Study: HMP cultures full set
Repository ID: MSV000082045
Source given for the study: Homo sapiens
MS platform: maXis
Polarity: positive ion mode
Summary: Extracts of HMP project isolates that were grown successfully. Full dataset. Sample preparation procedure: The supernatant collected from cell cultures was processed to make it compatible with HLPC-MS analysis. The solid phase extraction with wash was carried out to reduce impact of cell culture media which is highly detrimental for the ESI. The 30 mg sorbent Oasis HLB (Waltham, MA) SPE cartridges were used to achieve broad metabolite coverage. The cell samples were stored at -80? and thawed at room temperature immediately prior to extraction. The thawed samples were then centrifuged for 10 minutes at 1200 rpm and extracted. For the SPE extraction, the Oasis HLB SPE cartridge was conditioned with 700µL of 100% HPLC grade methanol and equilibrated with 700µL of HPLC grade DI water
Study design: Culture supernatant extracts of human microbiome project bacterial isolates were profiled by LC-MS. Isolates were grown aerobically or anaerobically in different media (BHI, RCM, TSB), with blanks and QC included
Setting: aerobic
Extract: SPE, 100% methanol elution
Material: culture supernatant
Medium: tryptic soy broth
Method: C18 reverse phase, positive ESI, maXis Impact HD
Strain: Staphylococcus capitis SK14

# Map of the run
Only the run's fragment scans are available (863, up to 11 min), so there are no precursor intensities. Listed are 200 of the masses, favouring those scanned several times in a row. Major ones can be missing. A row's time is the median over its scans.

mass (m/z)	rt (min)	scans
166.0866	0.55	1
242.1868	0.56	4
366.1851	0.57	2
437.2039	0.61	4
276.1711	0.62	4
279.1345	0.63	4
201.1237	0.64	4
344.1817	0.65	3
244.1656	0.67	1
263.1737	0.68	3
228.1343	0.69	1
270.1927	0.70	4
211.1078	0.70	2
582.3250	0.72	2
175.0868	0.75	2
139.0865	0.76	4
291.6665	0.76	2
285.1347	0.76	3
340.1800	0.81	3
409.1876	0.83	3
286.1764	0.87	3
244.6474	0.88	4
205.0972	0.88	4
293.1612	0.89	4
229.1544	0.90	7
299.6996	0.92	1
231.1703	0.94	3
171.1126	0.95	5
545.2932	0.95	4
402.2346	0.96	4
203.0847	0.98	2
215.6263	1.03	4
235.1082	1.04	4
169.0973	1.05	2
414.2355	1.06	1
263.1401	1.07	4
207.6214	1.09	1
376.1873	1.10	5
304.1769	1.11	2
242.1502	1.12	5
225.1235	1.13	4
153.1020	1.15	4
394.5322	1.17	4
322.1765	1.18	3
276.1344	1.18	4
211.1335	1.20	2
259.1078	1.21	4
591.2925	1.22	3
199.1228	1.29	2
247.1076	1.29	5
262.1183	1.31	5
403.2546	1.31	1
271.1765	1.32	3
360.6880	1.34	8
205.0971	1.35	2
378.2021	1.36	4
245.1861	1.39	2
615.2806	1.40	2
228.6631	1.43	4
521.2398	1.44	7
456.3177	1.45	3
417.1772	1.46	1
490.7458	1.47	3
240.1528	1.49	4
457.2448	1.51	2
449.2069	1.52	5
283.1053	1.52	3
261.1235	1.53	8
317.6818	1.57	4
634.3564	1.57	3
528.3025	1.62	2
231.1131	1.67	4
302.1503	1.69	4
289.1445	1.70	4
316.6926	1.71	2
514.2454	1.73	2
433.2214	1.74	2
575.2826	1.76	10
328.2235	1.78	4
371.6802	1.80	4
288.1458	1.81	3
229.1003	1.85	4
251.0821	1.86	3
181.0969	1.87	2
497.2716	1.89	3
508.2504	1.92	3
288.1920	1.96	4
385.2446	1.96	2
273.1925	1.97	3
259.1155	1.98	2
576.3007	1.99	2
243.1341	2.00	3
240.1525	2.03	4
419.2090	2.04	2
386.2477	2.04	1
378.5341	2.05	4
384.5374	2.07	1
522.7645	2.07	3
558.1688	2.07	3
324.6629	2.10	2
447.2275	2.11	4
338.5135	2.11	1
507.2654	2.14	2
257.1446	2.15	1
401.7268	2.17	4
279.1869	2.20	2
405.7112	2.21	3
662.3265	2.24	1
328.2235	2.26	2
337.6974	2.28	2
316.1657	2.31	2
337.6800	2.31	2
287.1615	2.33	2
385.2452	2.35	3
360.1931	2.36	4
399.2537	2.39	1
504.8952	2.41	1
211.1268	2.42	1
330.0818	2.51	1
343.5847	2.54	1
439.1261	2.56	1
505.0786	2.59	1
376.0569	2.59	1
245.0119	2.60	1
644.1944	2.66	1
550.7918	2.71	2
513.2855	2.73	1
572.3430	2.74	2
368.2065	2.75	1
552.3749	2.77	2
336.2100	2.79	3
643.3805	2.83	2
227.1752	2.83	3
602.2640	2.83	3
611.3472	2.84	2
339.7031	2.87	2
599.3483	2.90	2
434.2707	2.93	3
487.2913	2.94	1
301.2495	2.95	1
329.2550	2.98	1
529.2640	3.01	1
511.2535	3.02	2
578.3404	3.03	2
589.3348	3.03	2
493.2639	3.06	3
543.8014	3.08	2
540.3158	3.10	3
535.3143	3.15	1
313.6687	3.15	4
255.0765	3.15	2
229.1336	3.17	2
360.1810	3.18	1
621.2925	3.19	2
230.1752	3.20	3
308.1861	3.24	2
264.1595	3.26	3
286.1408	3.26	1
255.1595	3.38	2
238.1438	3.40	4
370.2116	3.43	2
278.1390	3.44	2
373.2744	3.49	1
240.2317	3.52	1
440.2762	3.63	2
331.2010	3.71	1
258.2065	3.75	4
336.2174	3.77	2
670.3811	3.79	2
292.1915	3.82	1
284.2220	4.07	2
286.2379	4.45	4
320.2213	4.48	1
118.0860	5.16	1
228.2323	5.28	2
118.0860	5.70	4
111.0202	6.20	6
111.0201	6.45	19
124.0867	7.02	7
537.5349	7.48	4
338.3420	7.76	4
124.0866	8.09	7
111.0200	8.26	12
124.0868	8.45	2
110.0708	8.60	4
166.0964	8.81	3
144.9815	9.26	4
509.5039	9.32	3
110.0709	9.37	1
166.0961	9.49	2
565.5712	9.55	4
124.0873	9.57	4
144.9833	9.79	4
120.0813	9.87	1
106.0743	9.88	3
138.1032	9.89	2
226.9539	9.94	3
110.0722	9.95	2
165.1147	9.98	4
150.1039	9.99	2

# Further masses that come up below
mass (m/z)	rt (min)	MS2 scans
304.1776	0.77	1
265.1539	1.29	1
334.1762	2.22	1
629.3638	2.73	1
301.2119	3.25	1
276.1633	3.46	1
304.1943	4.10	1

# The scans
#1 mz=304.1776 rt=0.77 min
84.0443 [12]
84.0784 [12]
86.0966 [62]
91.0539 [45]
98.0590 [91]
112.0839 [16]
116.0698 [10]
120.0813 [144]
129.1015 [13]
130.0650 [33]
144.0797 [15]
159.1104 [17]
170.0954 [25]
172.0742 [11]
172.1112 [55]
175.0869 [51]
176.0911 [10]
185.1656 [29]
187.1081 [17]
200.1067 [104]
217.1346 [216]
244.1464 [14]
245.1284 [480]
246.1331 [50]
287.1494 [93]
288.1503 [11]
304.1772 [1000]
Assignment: Likely N=C(N)NCCCC1NC(=O)C(Cc2ccccc2)NC1=O or a close isomer (C15H21N5O2, [M+H]+). Class: Carboxylic acids and derivatives.
Peak formulas, by exact mass:
- 86.0966 C5H12N+
- 91.0539 C7H7+
- 98.0590 C5H8NO+
- 130.0650 C9H8N+ (loss of C6H14N4O2)
- 170.0954 C12H12N+ (loss of C3H10N4O2)
- 172.1112 C12H14N+ (loss of C3H8N4O2)
- 175.0869 C10H11N2O+ (loss of C5H11N3O)
- 200.1067 C13H14NO+ (loss of C2H8N4O)
- 245.1284 C14H17N2O2+ (loss of CH5N3)
- 287.1494 C15H19N4O2+ (loss of NH3)
- 304.1772 C15H22N5O2+ (precursor)

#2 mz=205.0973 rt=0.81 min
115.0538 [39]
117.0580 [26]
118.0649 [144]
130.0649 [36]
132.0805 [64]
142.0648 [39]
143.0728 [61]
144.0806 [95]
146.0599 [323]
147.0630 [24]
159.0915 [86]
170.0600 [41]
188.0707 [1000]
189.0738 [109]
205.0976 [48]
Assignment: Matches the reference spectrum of Tryptophan. Formula C11H12N2O2, ion [M+H]+, structure NC(Cc1c[nH]c2ccccc12)C(=O)O. The spectrum does not separate it from O=C(O)CNCc1c[nH]c2ccccc12. Belongs to Indoles and derivatives.
Peak formulas, by exact mass:
- 115.0538 C9H7+ (loss of C2H6N2O2)
- 118.0649 C8H8N+ (loss of C3H5NO2)
- 130.0649 C9H8N+ (loss of C2H5NO2)
- 132.0805 C9H10N+ (loss of C2H3NO2)
- 142.0648 C10H8N+ (loss of CH5NO2)
- 144.0806 C10H10N+ (loss of CH3NO2)
- 146.0599 C9H8NO+ (loss of C2H5NO)
- 159.0915 C10H11N2+ (loss of CH2O2)
- 170.0600 C11H8NO+ (loss of H2O + NH3)
- 188.0707 C11H10NO2+ (loss of NH3)
- 205.0976 C11H13N2O2+ (precursor)

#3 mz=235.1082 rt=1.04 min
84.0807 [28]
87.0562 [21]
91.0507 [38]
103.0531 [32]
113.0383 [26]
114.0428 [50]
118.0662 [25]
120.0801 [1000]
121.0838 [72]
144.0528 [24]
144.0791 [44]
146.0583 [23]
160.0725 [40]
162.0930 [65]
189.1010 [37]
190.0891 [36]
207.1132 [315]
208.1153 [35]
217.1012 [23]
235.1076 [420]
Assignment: Likely CYCLO(-PHE-SER), O=C1NC(Cc2ccccc2)C(=O)NC1CO or a close isomer (C12H14N2O3, [M+H]+). Class: Carboxylic acids and derivatives.

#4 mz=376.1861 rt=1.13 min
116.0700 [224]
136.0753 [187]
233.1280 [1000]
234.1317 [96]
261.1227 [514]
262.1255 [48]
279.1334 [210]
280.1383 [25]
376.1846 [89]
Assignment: Likely Pro-Tyr-Pro, O=C(NC(Cc1ccc(O)cc1)C(=O)N1CCCC1C(=O)O)C1CCCN1 or a close isomer (C19H25N3O5, [M+H]+).
Peak formulas, by exact mass:
- 116.0700 C5H10NO2+
- 136.0753 C8H10NO+
- 233.1280 C13H17N2O2+ (loss of C6H9NO3)
- 261.1227 C14H17N2O3+ (loss of C5H9NO2)
- 279.1334 C14H19N2O4+ (loss of C5H7NO)
- 376.1846 C19H26N3O5+ (precursor)

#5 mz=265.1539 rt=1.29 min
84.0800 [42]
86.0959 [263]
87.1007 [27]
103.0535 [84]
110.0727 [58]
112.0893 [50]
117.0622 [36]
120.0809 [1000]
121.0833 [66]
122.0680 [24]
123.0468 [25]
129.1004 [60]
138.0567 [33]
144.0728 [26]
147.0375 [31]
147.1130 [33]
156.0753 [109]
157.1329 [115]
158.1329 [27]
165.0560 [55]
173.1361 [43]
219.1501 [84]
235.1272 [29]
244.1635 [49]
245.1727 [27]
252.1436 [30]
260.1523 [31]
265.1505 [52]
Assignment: Likely Phenylalanylvaline, CC(C)C(NC(=O)C(N)Cc1ccccc1)C(=O)O or a close isomer (C14H20N2O3, [M+H]+). Class: Carboxylic acids and derivatives.
Peak formulas, by exact mass:
- 84.0800 C5H10N+ (loss of C9H11NO3)
- 86.0959 C5H12N+ (loss of C9H9NO3)
- 103.0535 C8H7+ (loss of C6H14N2O3)
- 157.1329 C8H17N2O+ (loss of C6H4O2)

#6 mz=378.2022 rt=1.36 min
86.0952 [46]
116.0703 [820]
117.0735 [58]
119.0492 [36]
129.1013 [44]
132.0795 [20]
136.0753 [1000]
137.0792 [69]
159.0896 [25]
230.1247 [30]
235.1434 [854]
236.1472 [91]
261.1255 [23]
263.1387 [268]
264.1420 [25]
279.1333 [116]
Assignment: Likely Tyr-Val-Pro, CC(C)C(NC(=O)C(N)Cc1ccc(O)cc1)C(=O)N1CCCC1C(=O)O or a close isomer (C19H27N3O5, [M+H]+). Class: Carboxylic acids and derivatives.
Peak formulas, by exact mass:
- 86.0952 C5H12N+
- 116.0703 C5H10NO2+
- 129.1013 C6H13N2O+
- 136.0753 C8H10NO+
- 235.1434 C13H19N2O2+ (loss of C6H9NO3)
- 263.1387 C14H19N2O3+ (loss of C5H9NO2)
- 279.1333 C14H19N2O4+ (loss of C5H9NO)

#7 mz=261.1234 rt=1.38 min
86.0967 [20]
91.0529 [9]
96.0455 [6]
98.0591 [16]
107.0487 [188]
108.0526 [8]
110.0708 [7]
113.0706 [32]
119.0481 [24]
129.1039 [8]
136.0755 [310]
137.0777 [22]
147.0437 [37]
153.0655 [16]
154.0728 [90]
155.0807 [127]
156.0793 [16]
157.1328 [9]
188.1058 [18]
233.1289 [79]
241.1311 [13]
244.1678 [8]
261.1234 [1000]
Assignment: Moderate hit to cyclo(tyrosyl-prolyl), O=C1C(Cc2ccc(O)cc2)N=C(O)C2CCCN12; C14H16N2O3 as [M+H]+. The formula is firmer than the structure. (Organic acids and derivatives > Carboxylic acids and derivatives).
Peak formulas, by exact mass:
- 98.0591 C5H8NO+ (loss of C9H9NO2)
- 107.0487 C7H7O+ (loss of C7H10N2O2)
- 113.0706 C5H9N2O+ (loss of C9H8O2)
- 119.0481 C8H7O+ (loss of C6H10N2O2)
- 136.0755 C8H10NO+ (loss of C6H7NO2)
- 147.0437 C9H7O2+ (loss of C5H10N2O)
- 153.0655 C7H9N2O2+ (loss of C7H8O)
- 154.0728 C7H10N2O2+•
- 155.0807 C7H11N2O2+ (loss of C7H6O)
- 188.1058 C12H14NO+ (loss of C2H3NO2)
- 261.1234 C14H17N2O3+ (precursor)

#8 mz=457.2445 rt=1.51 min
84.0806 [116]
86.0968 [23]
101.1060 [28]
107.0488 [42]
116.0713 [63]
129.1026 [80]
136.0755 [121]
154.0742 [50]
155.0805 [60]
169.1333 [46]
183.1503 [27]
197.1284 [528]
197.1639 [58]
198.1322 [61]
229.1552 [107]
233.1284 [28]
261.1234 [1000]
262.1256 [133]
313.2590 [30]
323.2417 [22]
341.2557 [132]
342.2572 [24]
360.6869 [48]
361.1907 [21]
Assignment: Tentatively Mabetailiamide, CC(C)C1NC(=O)C2CCCN2C(=O)C(Cc2ccc(O)cc2)NC(=O)C2CCCN2C1=O or a related isomer (C24H32N4O5, [M+H]+). Class: Carboxylic acids and derivatives.
Peak formulas, by exact mass:
- 84.0806 C5H10N+
- 107.0488 C7H7O+
- 116.0713 C5H10NO2+
- 129.1026 C6H13N2O+
- 136.0755 C8H10NO+
- 155.0805 C7H11N2O2+
- 169.1333 C9H17N2O+
- 197.1284 C10H17N2O2+
- 197.1639 C11H21N2O+
- 261.1234 C14H17N2O3+ (loss of C10H16N2O2)

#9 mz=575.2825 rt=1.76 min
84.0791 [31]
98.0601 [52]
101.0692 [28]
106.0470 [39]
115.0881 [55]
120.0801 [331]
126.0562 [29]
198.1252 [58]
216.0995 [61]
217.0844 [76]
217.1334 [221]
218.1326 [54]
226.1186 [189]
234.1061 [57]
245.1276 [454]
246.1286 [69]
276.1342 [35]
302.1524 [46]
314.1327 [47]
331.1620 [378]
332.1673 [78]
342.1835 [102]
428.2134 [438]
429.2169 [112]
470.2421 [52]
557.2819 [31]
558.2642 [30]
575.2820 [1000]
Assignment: Likely NC(=O)CCC(NC(=O)C1CCCN1C(=O)C1CCCN1C(=O)C(N)Cc1ccccc1)C(=O)NC(CO)C(=O)O or a close isomer (C27H38N6O8, [M+H]+). Class: Polypeptides.
Peak formulas, by exact mass:
- 98.0601 C5H8NO+
- 217.1334 C13H17N2O+
- 226.1186 C10H16N3O3+
- 245.1276 C14H17N2O2+
- 276.1342 C14H18N3O3+
- 302.1524 C21H20NO+
- 342.1835 C24H24NO+
- 428.2134 C18H30N5O7+ (loss of C9H9NO)
- 575.2820 C27H39N6O8+ (precursor)

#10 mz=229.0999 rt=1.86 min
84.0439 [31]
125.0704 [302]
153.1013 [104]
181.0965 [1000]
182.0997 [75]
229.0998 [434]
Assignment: Tentatively cyclo(methionylpropyl), CSCCC1NC(=O)C2CCCN2C1=O or a related isomer (C10H16N2O2S, [M+H]+).
Peak formulas, by exact mass:
- 125.0704 C6H9N2O+ (loss of C4H8OS)
- 153.1013 C8H13N2O+ (loss of C2H4OS)
- 181.0965 C9H13N2O2+ (loss of CH4S)
- 229.0998 C10H17N2O2S+ (precursor)

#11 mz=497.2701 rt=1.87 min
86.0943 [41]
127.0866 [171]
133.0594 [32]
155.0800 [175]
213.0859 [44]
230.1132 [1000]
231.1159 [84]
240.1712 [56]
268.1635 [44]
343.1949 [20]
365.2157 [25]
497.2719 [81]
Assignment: Tentatively CCC(C)C(NC(=O)C1CCCN1C(=O)CN)C(=O)N1CCCC1C(=O)NC(CC(N)=O)C(=O)O or a related isomer (C22H36N6O7, [M+H]+). Class: Polypeptides.
Peak formulas, by exact mass:
- 127.0866 C6H11N2O+
- 155.0800 C5H9N5O+•
- 213.0859 C9H13N2O4+
- 230.1132 C9H16N3O4+
- 497.2719 C22H37N6O7+ (precursor)

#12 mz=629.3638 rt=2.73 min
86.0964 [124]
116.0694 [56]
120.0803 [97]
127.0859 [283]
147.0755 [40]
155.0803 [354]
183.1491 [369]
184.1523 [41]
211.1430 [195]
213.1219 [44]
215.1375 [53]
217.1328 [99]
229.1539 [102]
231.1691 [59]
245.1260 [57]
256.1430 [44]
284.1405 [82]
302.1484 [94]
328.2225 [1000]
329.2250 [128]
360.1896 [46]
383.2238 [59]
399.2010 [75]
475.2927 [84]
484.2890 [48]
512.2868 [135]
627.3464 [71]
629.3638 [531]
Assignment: Tentatively CCC(C)C(NC(=O)C1CCCN1C(=O)C(Cc1ccccc1)NC(=O)C1CCCN1C(=O)CN)C(=O)NC(C(=O)O)C(C)C or a related isomer (C32H48N6O7, [M+H]+). Class: Polypeptides.
Structure candidates for C32H48N6O7 [M+H]+, most likely first:
- 0.42 CCC(C)C(NC(=O)C1CCCN1C(=O)C(Cc1ccccc1)NC(=O)C1CCCN1C(=O)CN)C(=O)NC(C(=O)O)C(C)C
- 0.07 CC(C)CC(NC(=O)C1CCCN1C(=O)C(Cc1ccccc1)NC(=O)C1CCCN1C(=O)CN)C(=O)NC(C(=O)O)C(C)C (in silico)
- 0.51 not listed
Peak formulas, by exact mass:
- 86.0964 C5H12N+
- 116.0694 C5H10NO2+
- 127.0859 C6H11N2O+
- 147.0755 C5H11N2O3+
- 155.0803 C7H11N2O2+
- 183.1491 C10H19N2O+
- 211.1430 C11H19N2O2+
- 213.1219 C10H17N2O3+
- 215.1375 C10H19N2O3+
- 217.1328 C13H17N2O+
- 229.1539 C11H21N2O3+
- 231.1691 C11H23N2O3+
- 256.1430 C15H18N3O+
- 302.1484 C16H20N3O3+
- 328.2225 C16H30N3O4+
- 383.2238 C13H31N6O7+
- 399.2010 C21H27N4O4+
- 484.2890 C26H38N5O4+ (loss of C6H11NO3)
- 629.3638 C32H49N6O7+ (precursor)

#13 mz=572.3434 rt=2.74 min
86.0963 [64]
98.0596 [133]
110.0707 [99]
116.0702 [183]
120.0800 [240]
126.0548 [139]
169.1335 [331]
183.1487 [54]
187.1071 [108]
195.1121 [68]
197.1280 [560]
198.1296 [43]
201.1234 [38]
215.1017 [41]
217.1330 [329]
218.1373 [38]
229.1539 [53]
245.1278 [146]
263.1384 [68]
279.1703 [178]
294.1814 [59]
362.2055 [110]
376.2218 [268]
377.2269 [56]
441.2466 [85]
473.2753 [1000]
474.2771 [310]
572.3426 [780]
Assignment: Tentatively CC(C)CC(NC(=O)C(Cc1ccccc1)NC(=O)C1CCCN1C(=O)C1CCCN1C(=O)C(N)C(C)C)C(=O)O or a related isomer (C30H45N5O6, [M+H]+). Class: Polypeptides.
Peak formulas, by exact mass:
- 86.0963 C5H12N+
- 98.0596 C5H8NO+
- 110.0707 C5H8N3+
- 116.0702 C5H10NO2+
- 126.0548 C6H8NO2+
- 169.1335 C9H17N2O+
- 183.1487 C10H19N2O+
- 187.1071 C8H15N2O3+
- 195.1121 C10H15N2O2+
- 197.1280 C10H17N2O2+
- 215.1017 C9H15N2O4+
- 217.1330 C13H17N2O+
- 229.1539 C11H21N2O3+
- 245.1278 C14H17N2O2+
- 263.1384 C14H19N2O3+
- 279.1703 C15H23N2O3+
- 362.2055 C19H28N3O4+
- 376.2218 C20H30N3O4+ (loss of C10H16N2O2)
- 441.2466 C24H33N4O4+ (loss of C6H13NO2)
- 473.2753 C25H37N4O5+ (loss of C5H9NO)
- 572.3426 C30H46N5O6+ (precursor)

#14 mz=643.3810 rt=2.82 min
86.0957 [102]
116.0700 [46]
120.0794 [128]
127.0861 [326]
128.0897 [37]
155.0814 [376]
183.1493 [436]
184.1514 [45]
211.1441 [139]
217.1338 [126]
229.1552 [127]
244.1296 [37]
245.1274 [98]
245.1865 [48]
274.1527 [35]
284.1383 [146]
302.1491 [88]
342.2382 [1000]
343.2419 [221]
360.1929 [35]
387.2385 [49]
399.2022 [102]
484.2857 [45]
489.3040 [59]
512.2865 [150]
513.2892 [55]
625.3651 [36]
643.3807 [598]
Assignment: Tentatively CCC(C)C(NC(=O)C1CCCN1C(=O)C(Cc1ccccc1)NC(=O)C1CCCN1C(=O)CN)C(=O)NC(CC(C)C)C(=O)O or a related isomer (C33H50N6O7, [M+H]+). Class: Polypeptides.
Structure candidates for C33H50N6O7 [M+H]+, most likely first:
- 0.20 CCC(C)C(NC(=O)C1CCCN1C(=O)C(Cc1ccccc1)NC(=O)C1CCCN1C(=O)CN)C(=O)NC(CC(C)C)C(=O)O
- 0.14 CCC(C)C(NC(=O)C(NC(=O)C1CCCN1C(=O)C(Cc1ccccc1)NC(=O)C1CCCN1C(=O)CN)C(C)CC)C(=O)O
- 0.66 not listed
Peak formulas, by exact mass:
- 86.0957 C5H12N+
- 116.0700 C5H10NO2+
- 127.0861 C6H11N2O+
- 155.0814 C7H11N2O2+
- 183.1493 C10H19N2O+
- 211.1441 C11H19N2O2+
- 217.1338 C13H17N2O+
- 245.1274 C14H17N2O2+
- 284.1383 C16H18N3O2+
- 302.1491 C16H20N3O3+
- 342.2382 C17H32N3O4+
- 387.2385 C21H31N4O3+
- 399.2022 C21H27N4O4+
- 489.3040 C26H41N4O5+ (loss of C7H10N2O2)
- 643.3807 C33H51N6O7+ (precursor)

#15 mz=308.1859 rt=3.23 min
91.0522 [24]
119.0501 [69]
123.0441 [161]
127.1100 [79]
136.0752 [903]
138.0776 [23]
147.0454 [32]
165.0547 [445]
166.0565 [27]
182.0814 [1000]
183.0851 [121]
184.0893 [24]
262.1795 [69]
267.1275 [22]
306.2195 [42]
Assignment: C17H25NO4, seen as [M+H]+. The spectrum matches Tyr-C8:0, CCCCCCCC(=O)NC(Cc1ccc(O)cc1)C(=O)O (MSI level 2). Compound class: Organic acids and derivatives / Carboxylic acids and derivatives.
Peak formulas, by exact mass:
- 123.0441 C7H7O2+ (loss of C10H19NO2)
- 136.0752 C8H10NO+ tyrosine immonium
- 165.0547 C9H9O3+ from *C(Cc1ccc(O)cc1)C(=O)O
- 182.0814 C9H12NO3+ from *NC(Cc1ccc(O)cc1)C(=O)O
- 262.1795 C16H24NO2+ (loss of CH2O2)

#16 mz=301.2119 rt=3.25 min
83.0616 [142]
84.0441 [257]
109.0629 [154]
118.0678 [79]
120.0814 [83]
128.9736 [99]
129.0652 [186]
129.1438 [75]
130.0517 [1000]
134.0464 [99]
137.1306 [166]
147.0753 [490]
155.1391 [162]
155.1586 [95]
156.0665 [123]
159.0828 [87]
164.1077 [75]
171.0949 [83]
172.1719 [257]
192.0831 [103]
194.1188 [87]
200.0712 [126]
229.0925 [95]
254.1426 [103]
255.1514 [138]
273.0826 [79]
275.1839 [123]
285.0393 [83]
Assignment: Likely Gln-C10:0, CCCCCCCCCC(=O)NC(CCC(N)=O)C(=O)O or a close isomer (C15H28N2O4, [M+H]+). Class: Carboxylic acids and derivatives.
Structure candidates for C15H28N2O4 [M+H]+, most likely first:
- 0.21 Gln-C10:0, CCCCCCCCCC(=O)NC(CCC(N)=O)C(=O)O
- 0.79 not listed
Peak formulas, by exact mass:
- 84.0441 C4H6NO+
- 129.0652 C5H9N2O2+ (loss of C10H20O2)
- 130.0517 C8H6N2+•
- 147.0753 C5H11N2O3+ (loss of C10H18O)

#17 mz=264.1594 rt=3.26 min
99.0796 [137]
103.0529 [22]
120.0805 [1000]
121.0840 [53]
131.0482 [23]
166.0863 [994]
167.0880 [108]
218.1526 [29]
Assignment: [M+H]+ of Phe-C6:0 (C15H21NO3); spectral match. CCCCCC(=O)NC(Cc1ccccc1)C(=O)O.
Peak formulas, by exact mass:
- 99.0796 C6H11O+ from *C(=O)CCCCC
- 131.0482 C9H7O+ (loss of C6H15NO2)
- 166.0863 C9H12NO2+ from *NC(Cc1ccccc1)C(=O)O
- 218.1526 C14H20NO+ (loss of CH2O2)

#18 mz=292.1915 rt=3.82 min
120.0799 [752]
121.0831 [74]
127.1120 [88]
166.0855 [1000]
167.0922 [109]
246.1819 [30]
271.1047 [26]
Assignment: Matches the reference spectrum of Phe-C8:0. Formula C17H25NO3, ion [M+H]+, structure CCCCCCCC(=O)NC(Cc1ccccc1)C(=O)O.
Peak formulas, by exact mass:
- 127.1120 C8H15O+ from *C(=O)CCCCCCC
- 166.0855 C9H12NO2+ from *NC(Cc1ccccc1)C(=O)O

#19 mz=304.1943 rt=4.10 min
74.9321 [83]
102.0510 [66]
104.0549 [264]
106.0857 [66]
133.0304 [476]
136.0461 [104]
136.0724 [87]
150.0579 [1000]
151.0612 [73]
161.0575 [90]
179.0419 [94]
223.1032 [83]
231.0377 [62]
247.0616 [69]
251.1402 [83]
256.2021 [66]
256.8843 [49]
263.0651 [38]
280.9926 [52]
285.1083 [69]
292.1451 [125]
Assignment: Likely 2-(decanoylamino)-4-methylsulfanylbutanoic acid, CCCCCCCCCC(=O)NC(CCSC)C(=O)O or a close isomer (C15H29NO3S, [M+H]+). Class: Carboxylic acids and derivatives.
Structure candidates for C15H29NO3S [M+H]+, most likely first:
- 0.44 2-(decanoylamino)-4-methylsulfanylbutanoic acid, CCCCCCCCCC(=O)NC(CCSC)C(=O)O
- 0.56 not listed
Peak formulas, by exact mass:
- 106.0857 C4H12NO2+ (loss of C11H18OS)
- 150.0579 C5H12NO2S+ (loss of C10H18O)

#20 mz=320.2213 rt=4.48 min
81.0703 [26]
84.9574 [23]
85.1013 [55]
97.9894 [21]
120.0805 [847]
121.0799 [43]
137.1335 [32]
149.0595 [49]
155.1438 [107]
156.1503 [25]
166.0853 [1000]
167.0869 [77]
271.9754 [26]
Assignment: [M+H]+, C19H29NO3, CCCCCCCCCC(=O)NC(Cc1ccccc1)C(=O)O, Phe-C10:0 [level 2].
Peak formulas, by exact mass:
- 81.0703 C6H9+
- 85.1013 C6H13+
- 149.0595 C9H9O2+ from *C(Cc1ccccc1)C(=O)O
- 166.0853 C9H12NO2+ from *NC(Cc1ccccc1)C(=O)O

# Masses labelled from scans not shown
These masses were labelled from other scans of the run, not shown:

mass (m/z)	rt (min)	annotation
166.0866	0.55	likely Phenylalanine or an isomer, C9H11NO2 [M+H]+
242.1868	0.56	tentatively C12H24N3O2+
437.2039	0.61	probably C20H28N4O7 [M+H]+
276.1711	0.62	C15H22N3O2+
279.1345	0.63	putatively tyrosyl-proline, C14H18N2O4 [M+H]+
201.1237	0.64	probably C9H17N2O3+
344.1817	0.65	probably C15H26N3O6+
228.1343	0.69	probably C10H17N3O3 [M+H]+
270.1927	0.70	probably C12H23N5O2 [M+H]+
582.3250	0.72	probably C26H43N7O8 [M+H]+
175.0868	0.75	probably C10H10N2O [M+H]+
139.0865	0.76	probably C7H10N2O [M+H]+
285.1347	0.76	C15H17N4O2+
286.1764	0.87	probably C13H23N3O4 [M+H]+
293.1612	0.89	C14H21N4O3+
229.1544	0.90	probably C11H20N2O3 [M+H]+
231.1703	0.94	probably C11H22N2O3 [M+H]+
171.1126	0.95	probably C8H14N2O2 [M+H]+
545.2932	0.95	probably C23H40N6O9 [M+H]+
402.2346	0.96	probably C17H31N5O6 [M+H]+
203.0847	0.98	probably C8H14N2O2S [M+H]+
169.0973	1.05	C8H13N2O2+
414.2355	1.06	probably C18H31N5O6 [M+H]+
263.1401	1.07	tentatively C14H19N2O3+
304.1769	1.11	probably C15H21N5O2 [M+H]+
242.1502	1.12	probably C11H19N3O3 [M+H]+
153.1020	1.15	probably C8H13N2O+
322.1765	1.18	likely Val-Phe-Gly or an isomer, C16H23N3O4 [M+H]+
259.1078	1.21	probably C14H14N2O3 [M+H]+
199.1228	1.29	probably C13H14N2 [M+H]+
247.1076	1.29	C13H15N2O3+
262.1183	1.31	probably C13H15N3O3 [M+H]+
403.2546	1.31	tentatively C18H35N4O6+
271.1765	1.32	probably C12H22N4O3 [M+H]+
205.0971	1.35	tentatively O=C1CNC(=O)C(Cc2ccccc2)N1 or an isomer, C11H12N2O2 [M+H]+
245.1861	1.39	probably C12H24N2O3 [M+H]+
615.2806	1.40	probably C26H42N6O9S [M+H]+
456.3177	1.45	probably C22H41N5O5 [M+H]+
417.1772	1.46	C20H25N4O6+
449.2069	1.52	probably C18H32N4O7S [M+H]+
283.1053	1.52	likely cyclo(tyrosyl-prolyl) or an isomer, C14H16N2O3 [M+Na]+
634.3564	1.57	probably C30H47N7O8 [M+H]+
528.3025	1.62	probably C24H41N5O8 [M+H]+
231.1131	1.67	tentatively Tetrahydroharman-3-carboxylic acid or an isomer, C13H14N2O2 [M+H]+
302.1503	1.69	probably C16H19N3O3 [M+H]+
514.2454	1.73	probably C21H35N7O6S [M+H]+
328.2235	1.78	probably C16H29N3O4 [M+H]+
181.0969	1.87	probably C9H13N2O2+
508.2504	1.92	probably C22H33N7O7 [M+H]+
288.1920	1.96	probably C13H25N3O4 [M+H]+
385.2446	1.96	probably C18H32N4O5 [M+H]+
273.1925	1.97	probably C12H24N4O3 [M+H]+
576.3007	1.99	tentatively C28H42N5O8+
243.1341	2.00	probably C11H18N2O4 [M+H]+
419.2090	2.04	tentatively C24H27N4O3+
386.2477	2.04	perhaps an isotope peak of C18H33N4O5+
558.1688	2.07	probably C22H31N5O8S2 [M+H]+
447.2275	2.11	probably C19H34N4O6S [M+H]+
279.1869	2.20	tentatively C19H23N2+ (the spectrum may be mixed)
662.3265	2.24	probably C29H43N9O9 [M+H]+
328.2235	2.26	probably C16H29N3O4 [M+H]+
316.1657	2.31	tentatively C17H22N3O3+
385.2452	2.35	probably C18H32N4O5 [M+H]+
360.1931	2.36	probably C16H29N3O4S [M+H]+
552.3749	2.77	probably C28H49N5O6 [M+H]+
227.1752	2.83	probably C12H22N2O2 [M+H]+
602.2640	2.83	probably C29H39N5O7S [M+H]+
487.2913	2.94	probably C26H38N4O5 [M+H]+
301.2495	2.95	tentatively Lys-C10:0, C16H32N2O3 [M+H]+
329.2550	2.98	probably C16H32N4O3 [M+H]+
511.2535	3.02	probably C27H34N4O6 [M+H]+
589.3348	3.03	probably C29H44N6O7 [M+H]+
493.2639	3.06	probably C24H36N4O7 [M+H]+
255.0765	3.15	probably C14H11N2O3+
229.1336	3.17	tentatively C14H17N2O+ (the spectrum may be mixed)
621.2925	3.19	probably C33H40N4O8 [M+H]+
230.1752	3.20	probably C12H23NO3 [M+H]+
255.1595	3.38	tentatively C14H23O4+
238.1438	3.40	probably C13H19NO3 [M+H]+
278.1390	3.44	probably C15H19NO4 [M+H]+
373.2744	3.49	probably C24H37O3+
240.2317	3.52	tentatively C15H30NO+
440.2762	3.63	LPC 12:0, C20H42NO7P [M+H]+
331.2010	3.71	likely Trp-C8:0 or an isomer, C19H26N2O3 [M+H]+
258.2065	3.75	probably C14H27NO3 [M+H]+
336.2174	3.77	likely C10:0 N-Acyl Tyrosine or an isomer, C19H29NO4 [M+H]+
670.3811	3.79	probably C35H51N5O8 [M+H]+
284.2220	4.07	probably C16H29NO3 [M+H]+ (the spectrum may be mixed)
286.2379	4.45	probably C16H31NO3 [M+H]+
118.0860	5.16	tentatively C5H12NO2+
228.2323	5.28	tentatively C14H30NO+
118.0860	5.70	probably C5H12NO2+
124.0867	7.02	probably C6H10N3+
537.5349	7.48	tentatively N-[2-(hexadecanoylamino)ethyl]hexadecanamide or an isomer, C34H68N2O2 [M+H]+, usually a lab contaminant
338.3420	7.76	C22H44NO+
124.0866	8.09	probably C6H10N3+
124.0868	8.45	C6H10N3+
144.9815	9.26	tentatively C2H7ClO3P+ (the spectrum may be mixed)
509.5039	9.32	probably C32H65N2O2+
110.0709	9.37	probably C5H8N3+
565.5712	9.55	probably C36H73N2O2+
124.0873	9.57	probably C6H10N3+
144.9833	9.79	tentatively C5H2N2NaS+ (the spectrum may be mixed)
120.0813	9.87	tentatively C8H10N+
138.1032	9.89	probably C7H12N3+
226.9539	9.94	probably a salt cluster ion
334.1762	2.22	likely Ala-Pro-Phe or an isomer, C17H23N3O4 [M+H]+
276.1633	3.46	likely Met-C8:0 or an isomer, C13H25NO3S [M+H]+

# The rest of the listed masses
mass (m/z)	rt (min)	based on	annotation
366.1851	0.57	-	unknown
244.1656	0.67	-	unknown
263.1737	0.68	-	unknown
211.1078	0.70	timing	probably [M+H-NH3]+ of the molecule that gives 228.1343 (C10H17N3O3)
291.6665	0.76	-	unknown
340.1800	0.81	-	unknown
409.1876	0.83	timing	probably [2M+H]+ of the molecule that gives 205.0972 (putatively Tryptophan or an isomer)
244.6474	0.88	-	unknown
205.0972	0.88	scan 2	putatively Tryptophan or an isomer, C11H12N2O2 [M+H]+
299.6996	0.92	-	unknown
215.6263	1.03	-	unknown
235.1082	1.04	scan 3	likely CYCLO(-PHE-SER) or an isomer, C12H14N2O3 [M+H]+
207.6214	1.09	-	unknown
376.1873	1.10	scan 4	likely Pro-Tyr-Pro or an isomer, C19H25N3O5 [M+H]+
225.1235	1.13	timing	probably [M+H-NH3]+ of the molecule that gives 242.1502 (C11H19N3O3)
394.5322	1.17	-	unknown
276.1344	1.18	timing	probably [M+NH4]+ of the molecule that gives 259.1078 (C14H14N2O3)
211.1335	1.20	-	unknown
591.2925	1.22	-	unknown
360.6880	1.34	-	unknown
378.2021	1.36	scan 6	likely Tyr-Val-Pro or an isomer, C19H27N3O5 [M+H]+
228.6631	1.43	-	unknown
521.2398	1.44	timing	probably [2M+H]+ of the molecule that gives 283.1053 (likely cyclo(tyrosyl-prolyl) or an isomer)
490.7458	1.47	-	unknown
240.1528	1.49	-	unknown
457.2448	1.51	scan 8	tentatively Mabetailiamide or an isomer, C24H32N4O5 [M+H]+
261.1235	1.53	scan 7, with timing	probably [M+H]+ of the molecule that gives 283.1053 (likely cyclo(tyrosyl-prolyl) or an isomer)
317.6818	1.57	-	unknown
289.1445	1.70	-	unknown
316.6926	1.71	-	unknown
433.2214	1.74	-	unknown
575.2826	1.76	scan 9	likely NC(=O)CCC(NC(=O)C1CCCN1C(=O)C1CCCN1C(=O)C(N)Cc1ccccc1)C(=O)NC(CO)C(=O)O or an isomer, C27H38N6O8 [M+H]+
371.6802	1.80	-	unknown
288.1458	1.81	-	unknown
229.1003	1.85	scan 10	tentatively cyclo(methionylpropyl) or an isomer, C10H16N2O2S [M+H]+
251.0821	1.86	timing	probably [M+Na]+ of the molecule that gives 229.1003 (tentatively cyclo(methionylpropyl) or an isomer)
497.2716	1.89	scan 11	tentatively CCC(C)C(NC(=O)C1CCCN1C(=O)CN)C(=O)N1CCCC1C(=O)NC(CC(N)=O)C(=O)O or an isomer, C22H36N6O7 [M+H]+
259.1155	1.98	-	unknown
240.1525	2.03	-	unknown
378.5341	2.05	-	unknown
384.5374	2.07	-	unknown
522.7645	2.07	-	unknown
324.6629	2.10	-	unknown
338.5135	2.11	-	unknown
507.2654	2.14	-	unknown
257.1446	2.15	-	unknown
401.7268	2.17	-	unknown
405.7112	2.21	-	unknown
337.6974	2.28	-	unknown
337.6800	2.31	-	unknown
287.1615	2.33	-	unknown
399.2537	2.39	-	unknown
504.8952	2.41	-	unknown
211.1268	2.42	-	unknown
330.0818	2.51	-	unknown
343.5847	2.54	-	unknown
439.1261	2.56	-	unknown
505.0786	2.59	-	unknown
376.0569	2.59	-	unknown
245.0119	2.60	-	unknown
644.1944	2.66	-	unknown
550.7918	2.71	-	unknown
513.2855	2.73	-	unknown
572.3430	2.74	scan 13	tentatively CC(C)CC(NC(=O)C(Cc1ccccc1)NC(=O)C1CCCN1C(=O)C1CCCN1C(=O)C(N)C(C)C)C(=O)O or an isomer, C30H45N5O6 [M+H]+
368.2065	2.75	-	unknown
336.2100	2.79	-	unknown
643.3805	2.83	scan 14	tentatively CCC(C)C(NC(=O)C1CCCN1C(=O)C(Cc1ccccc1)NC(=O)C1CCCN1C(=O)CN)C(=O)NC(CC(C)C)C(=O)O or an isomer, C33H50N6O7 [M+H]+
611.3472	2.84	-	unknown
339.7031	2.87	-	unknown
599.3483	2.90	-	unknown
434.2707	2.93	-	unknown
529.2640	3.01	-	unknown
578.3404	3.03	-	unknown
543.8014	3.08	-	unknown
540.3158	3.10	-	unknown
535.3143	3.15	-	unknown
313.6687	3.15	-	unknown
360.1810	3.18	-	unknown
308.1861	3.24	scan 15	putatively Tyr-C8:0, C17H25NO4 [M+H]+
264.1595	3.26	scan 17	putatively Phe-C6:0, C15H21NO3 [M+H]+
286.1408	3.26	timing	probably [M+Na]+ of the molecule that gives 264.1595 (putatively Phe-C6:0)
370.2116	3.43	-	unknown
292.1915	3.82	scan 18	putatively Phe-C8:0, C17H25NO3 [M+H]+
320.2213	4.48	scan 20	putatively Phe-C10:0, C19H29NO3 [M+H]+
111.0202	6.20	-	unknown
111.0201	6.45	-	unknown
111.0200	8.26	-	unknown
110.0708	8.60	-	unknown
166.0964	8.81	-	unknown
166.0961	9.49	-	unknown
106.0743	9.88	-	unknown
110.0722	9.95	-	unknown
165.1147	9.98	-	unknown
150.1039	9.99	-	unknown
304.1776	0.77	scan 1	likely N=C(N)NCCCC1NC(=O)C(Cc2ccccc2)NC1=O or an isomer, C15H21N5O2 [M+H]+
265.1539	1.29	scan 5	likely Phenylalanylvaline or an isomer, C14H20N2O3 [M+H]+
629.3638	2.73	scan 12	tentatively CCC(C)C(NC(=O)C1CCCN1C(=O)C(Cc1ccccc1)NC(=O)C1CCCN1C(=O)CN)C(=O)NC(C(=O)O)C(C)C or an isomer, C32H48N6O7 [M+H]+
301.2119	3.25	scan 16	likely Gln-C10:0 or an isomer, C15H28N2O4 [M+H]+
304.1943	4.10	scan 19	likely 2-(decanoylamino)-4-methylsulfanylbutanoic acid or an isomer, C15H29NO3S [M+H]+

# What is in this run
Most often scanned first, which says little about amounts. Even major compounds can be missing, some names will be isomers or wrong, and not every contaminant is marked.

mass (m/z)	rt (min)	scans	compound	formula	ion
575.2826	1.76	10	likely NC(=O)CCC(NC(=O)C1CCCN1C(=O)C1CCCN1C(=O)C(N)Cc1ccccc1)C(=O)NC(CO)C(=O)O or an isomer	C27H38N6O8	[M+H]+
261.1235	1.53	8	likely cyclo(tyrosyl-prolyl) or an isomer	C14H16N2O3	probably [M+H]+
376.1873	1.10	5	likely Pro-Tyr-Pro or an isomer	C19H25N3O5	[M+H]+
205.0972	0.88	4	putatively Tryptophan or an isomer	C11H12N2O2	[M+H]+
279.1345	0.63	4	putatively tyrosyl-proline	C14H18N2O4	[M+H]+
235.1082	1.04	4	likely CYCLO(-PHE-SER) or an isomer	C12H14N2O3	[M+H]+
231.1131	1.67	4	tentatively Tetrahydroharman-3-carboxylic acid or an isomer	C13H14N2O2	[M+H]+
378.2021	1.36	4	likely Tyr-Val-Pro or an isomer	C19H27N3O5	[M+H]+
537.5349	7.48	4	tentatively N-[2-(hexadecanoylamino)ethyl]hexadecanamide or an isomer, usually a lab contaminant	C34H68N2O2	[M+H]+
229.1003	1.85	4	tentatively cyclo(methionylpropyl) or an isomer	C10H16N2O2S	[M+H]+
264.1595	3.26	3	putatively Phe-C6:0	C15H21NO3	[M+H]+
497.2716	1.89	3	tentatively CCC(C)C(NC(=O)C1CCCN1C(=O)CN)C(=O)N1CCCC1C(=O)NC(CC(N)=O)C(=O)O or an isomer	C22H36N6O7	[M+H]+
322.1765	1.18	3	likely Val-Phe-Gly or an isomer	C16H23N3O4	[M+H]+
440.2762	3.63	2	LPC 12:0	C20H42NO7P	[M+H]+
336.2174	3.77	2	likely C10:0 N-Acyl Tyrosine or an isomer	C19H29NO4	[M+H]+
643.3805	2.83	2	tentatively CCC(C)C(NC(=O)C1CCCN1C(=O)C(Cc1ccccc1)NC(=O)C1CCCN1C(=O)CN)C(=O)NC(CC(C)C)C(=O)O or an isomer	C33H50N6O7	[M+H]+
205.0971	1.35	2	tentatively O=C1CNC(=O)C(Cc2ccccc2)N1 or an isomer	C11H12N2O2	[M+H]+
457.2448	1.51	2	tentatively Mabetailiamide or an isomer	C24H32N4O5	[M+H]+
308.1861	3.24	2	putatively Tyr-C8:0	C17H25NO4	[M+H]+
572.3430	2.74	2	tentatively CC(C)CC(NC(=O)C(Cc1ccccc1)NC(=O)C1CCCN1C(=O)C1CCCN1C(=O)C(N)C(C)C)C(=O)O or an isomer	C30H45N5O6	[M+H]+
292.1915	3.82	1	putatively Phe-C8:0	C17H25NO3	[M+H]+
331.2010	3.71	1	likely Trp-C8:0 or an isomer	C19H26N2O3	[M+H]+
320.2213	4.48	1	putatively Phe-C10:0	C19H29NO3	[M+H]+
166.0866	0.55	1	likely Phenylalanine or an isomer	C9H11NO2	[M+H]+
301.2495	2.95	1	tentatively Lys-C10:0	C16H32N2O3	[M+H]+
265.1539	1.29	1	likely Phenylalanylvaline or an isomer	C14H20N2O3	[M+H]+
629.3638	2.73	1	tentatively CCC(C)C(NC(=O)C1CCCN1C(=O)C(Cc1ccccc1)NC(=O)C1CCCN1C(=O)CN)C(=O)NC(C(=O)O)C(C)C or an isomer	C32H48N6O7	[M+H]+
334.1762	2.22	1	likely Ala-Pro-Phe or an isomer	C17H23N3O4	[M+H]+
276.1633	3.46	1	likely Met-C8:0 or an isomer	C13H25NO3S	[M+H]+
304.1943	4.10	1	likely 2-(decanoylamino)-4-methylsulfanylbutanoic acid or an isomer	C15H29NO3S	[M+H]+
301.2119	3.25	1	likely Gln-C10:0 or an isomer	C15H28N2O4	[M+H]+
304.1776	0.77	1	likely N=C(N)NCCCC1NC(=O)C(Cc2ccccc2)NC1=O or an isomer	C15H21N5O2	[M+H]+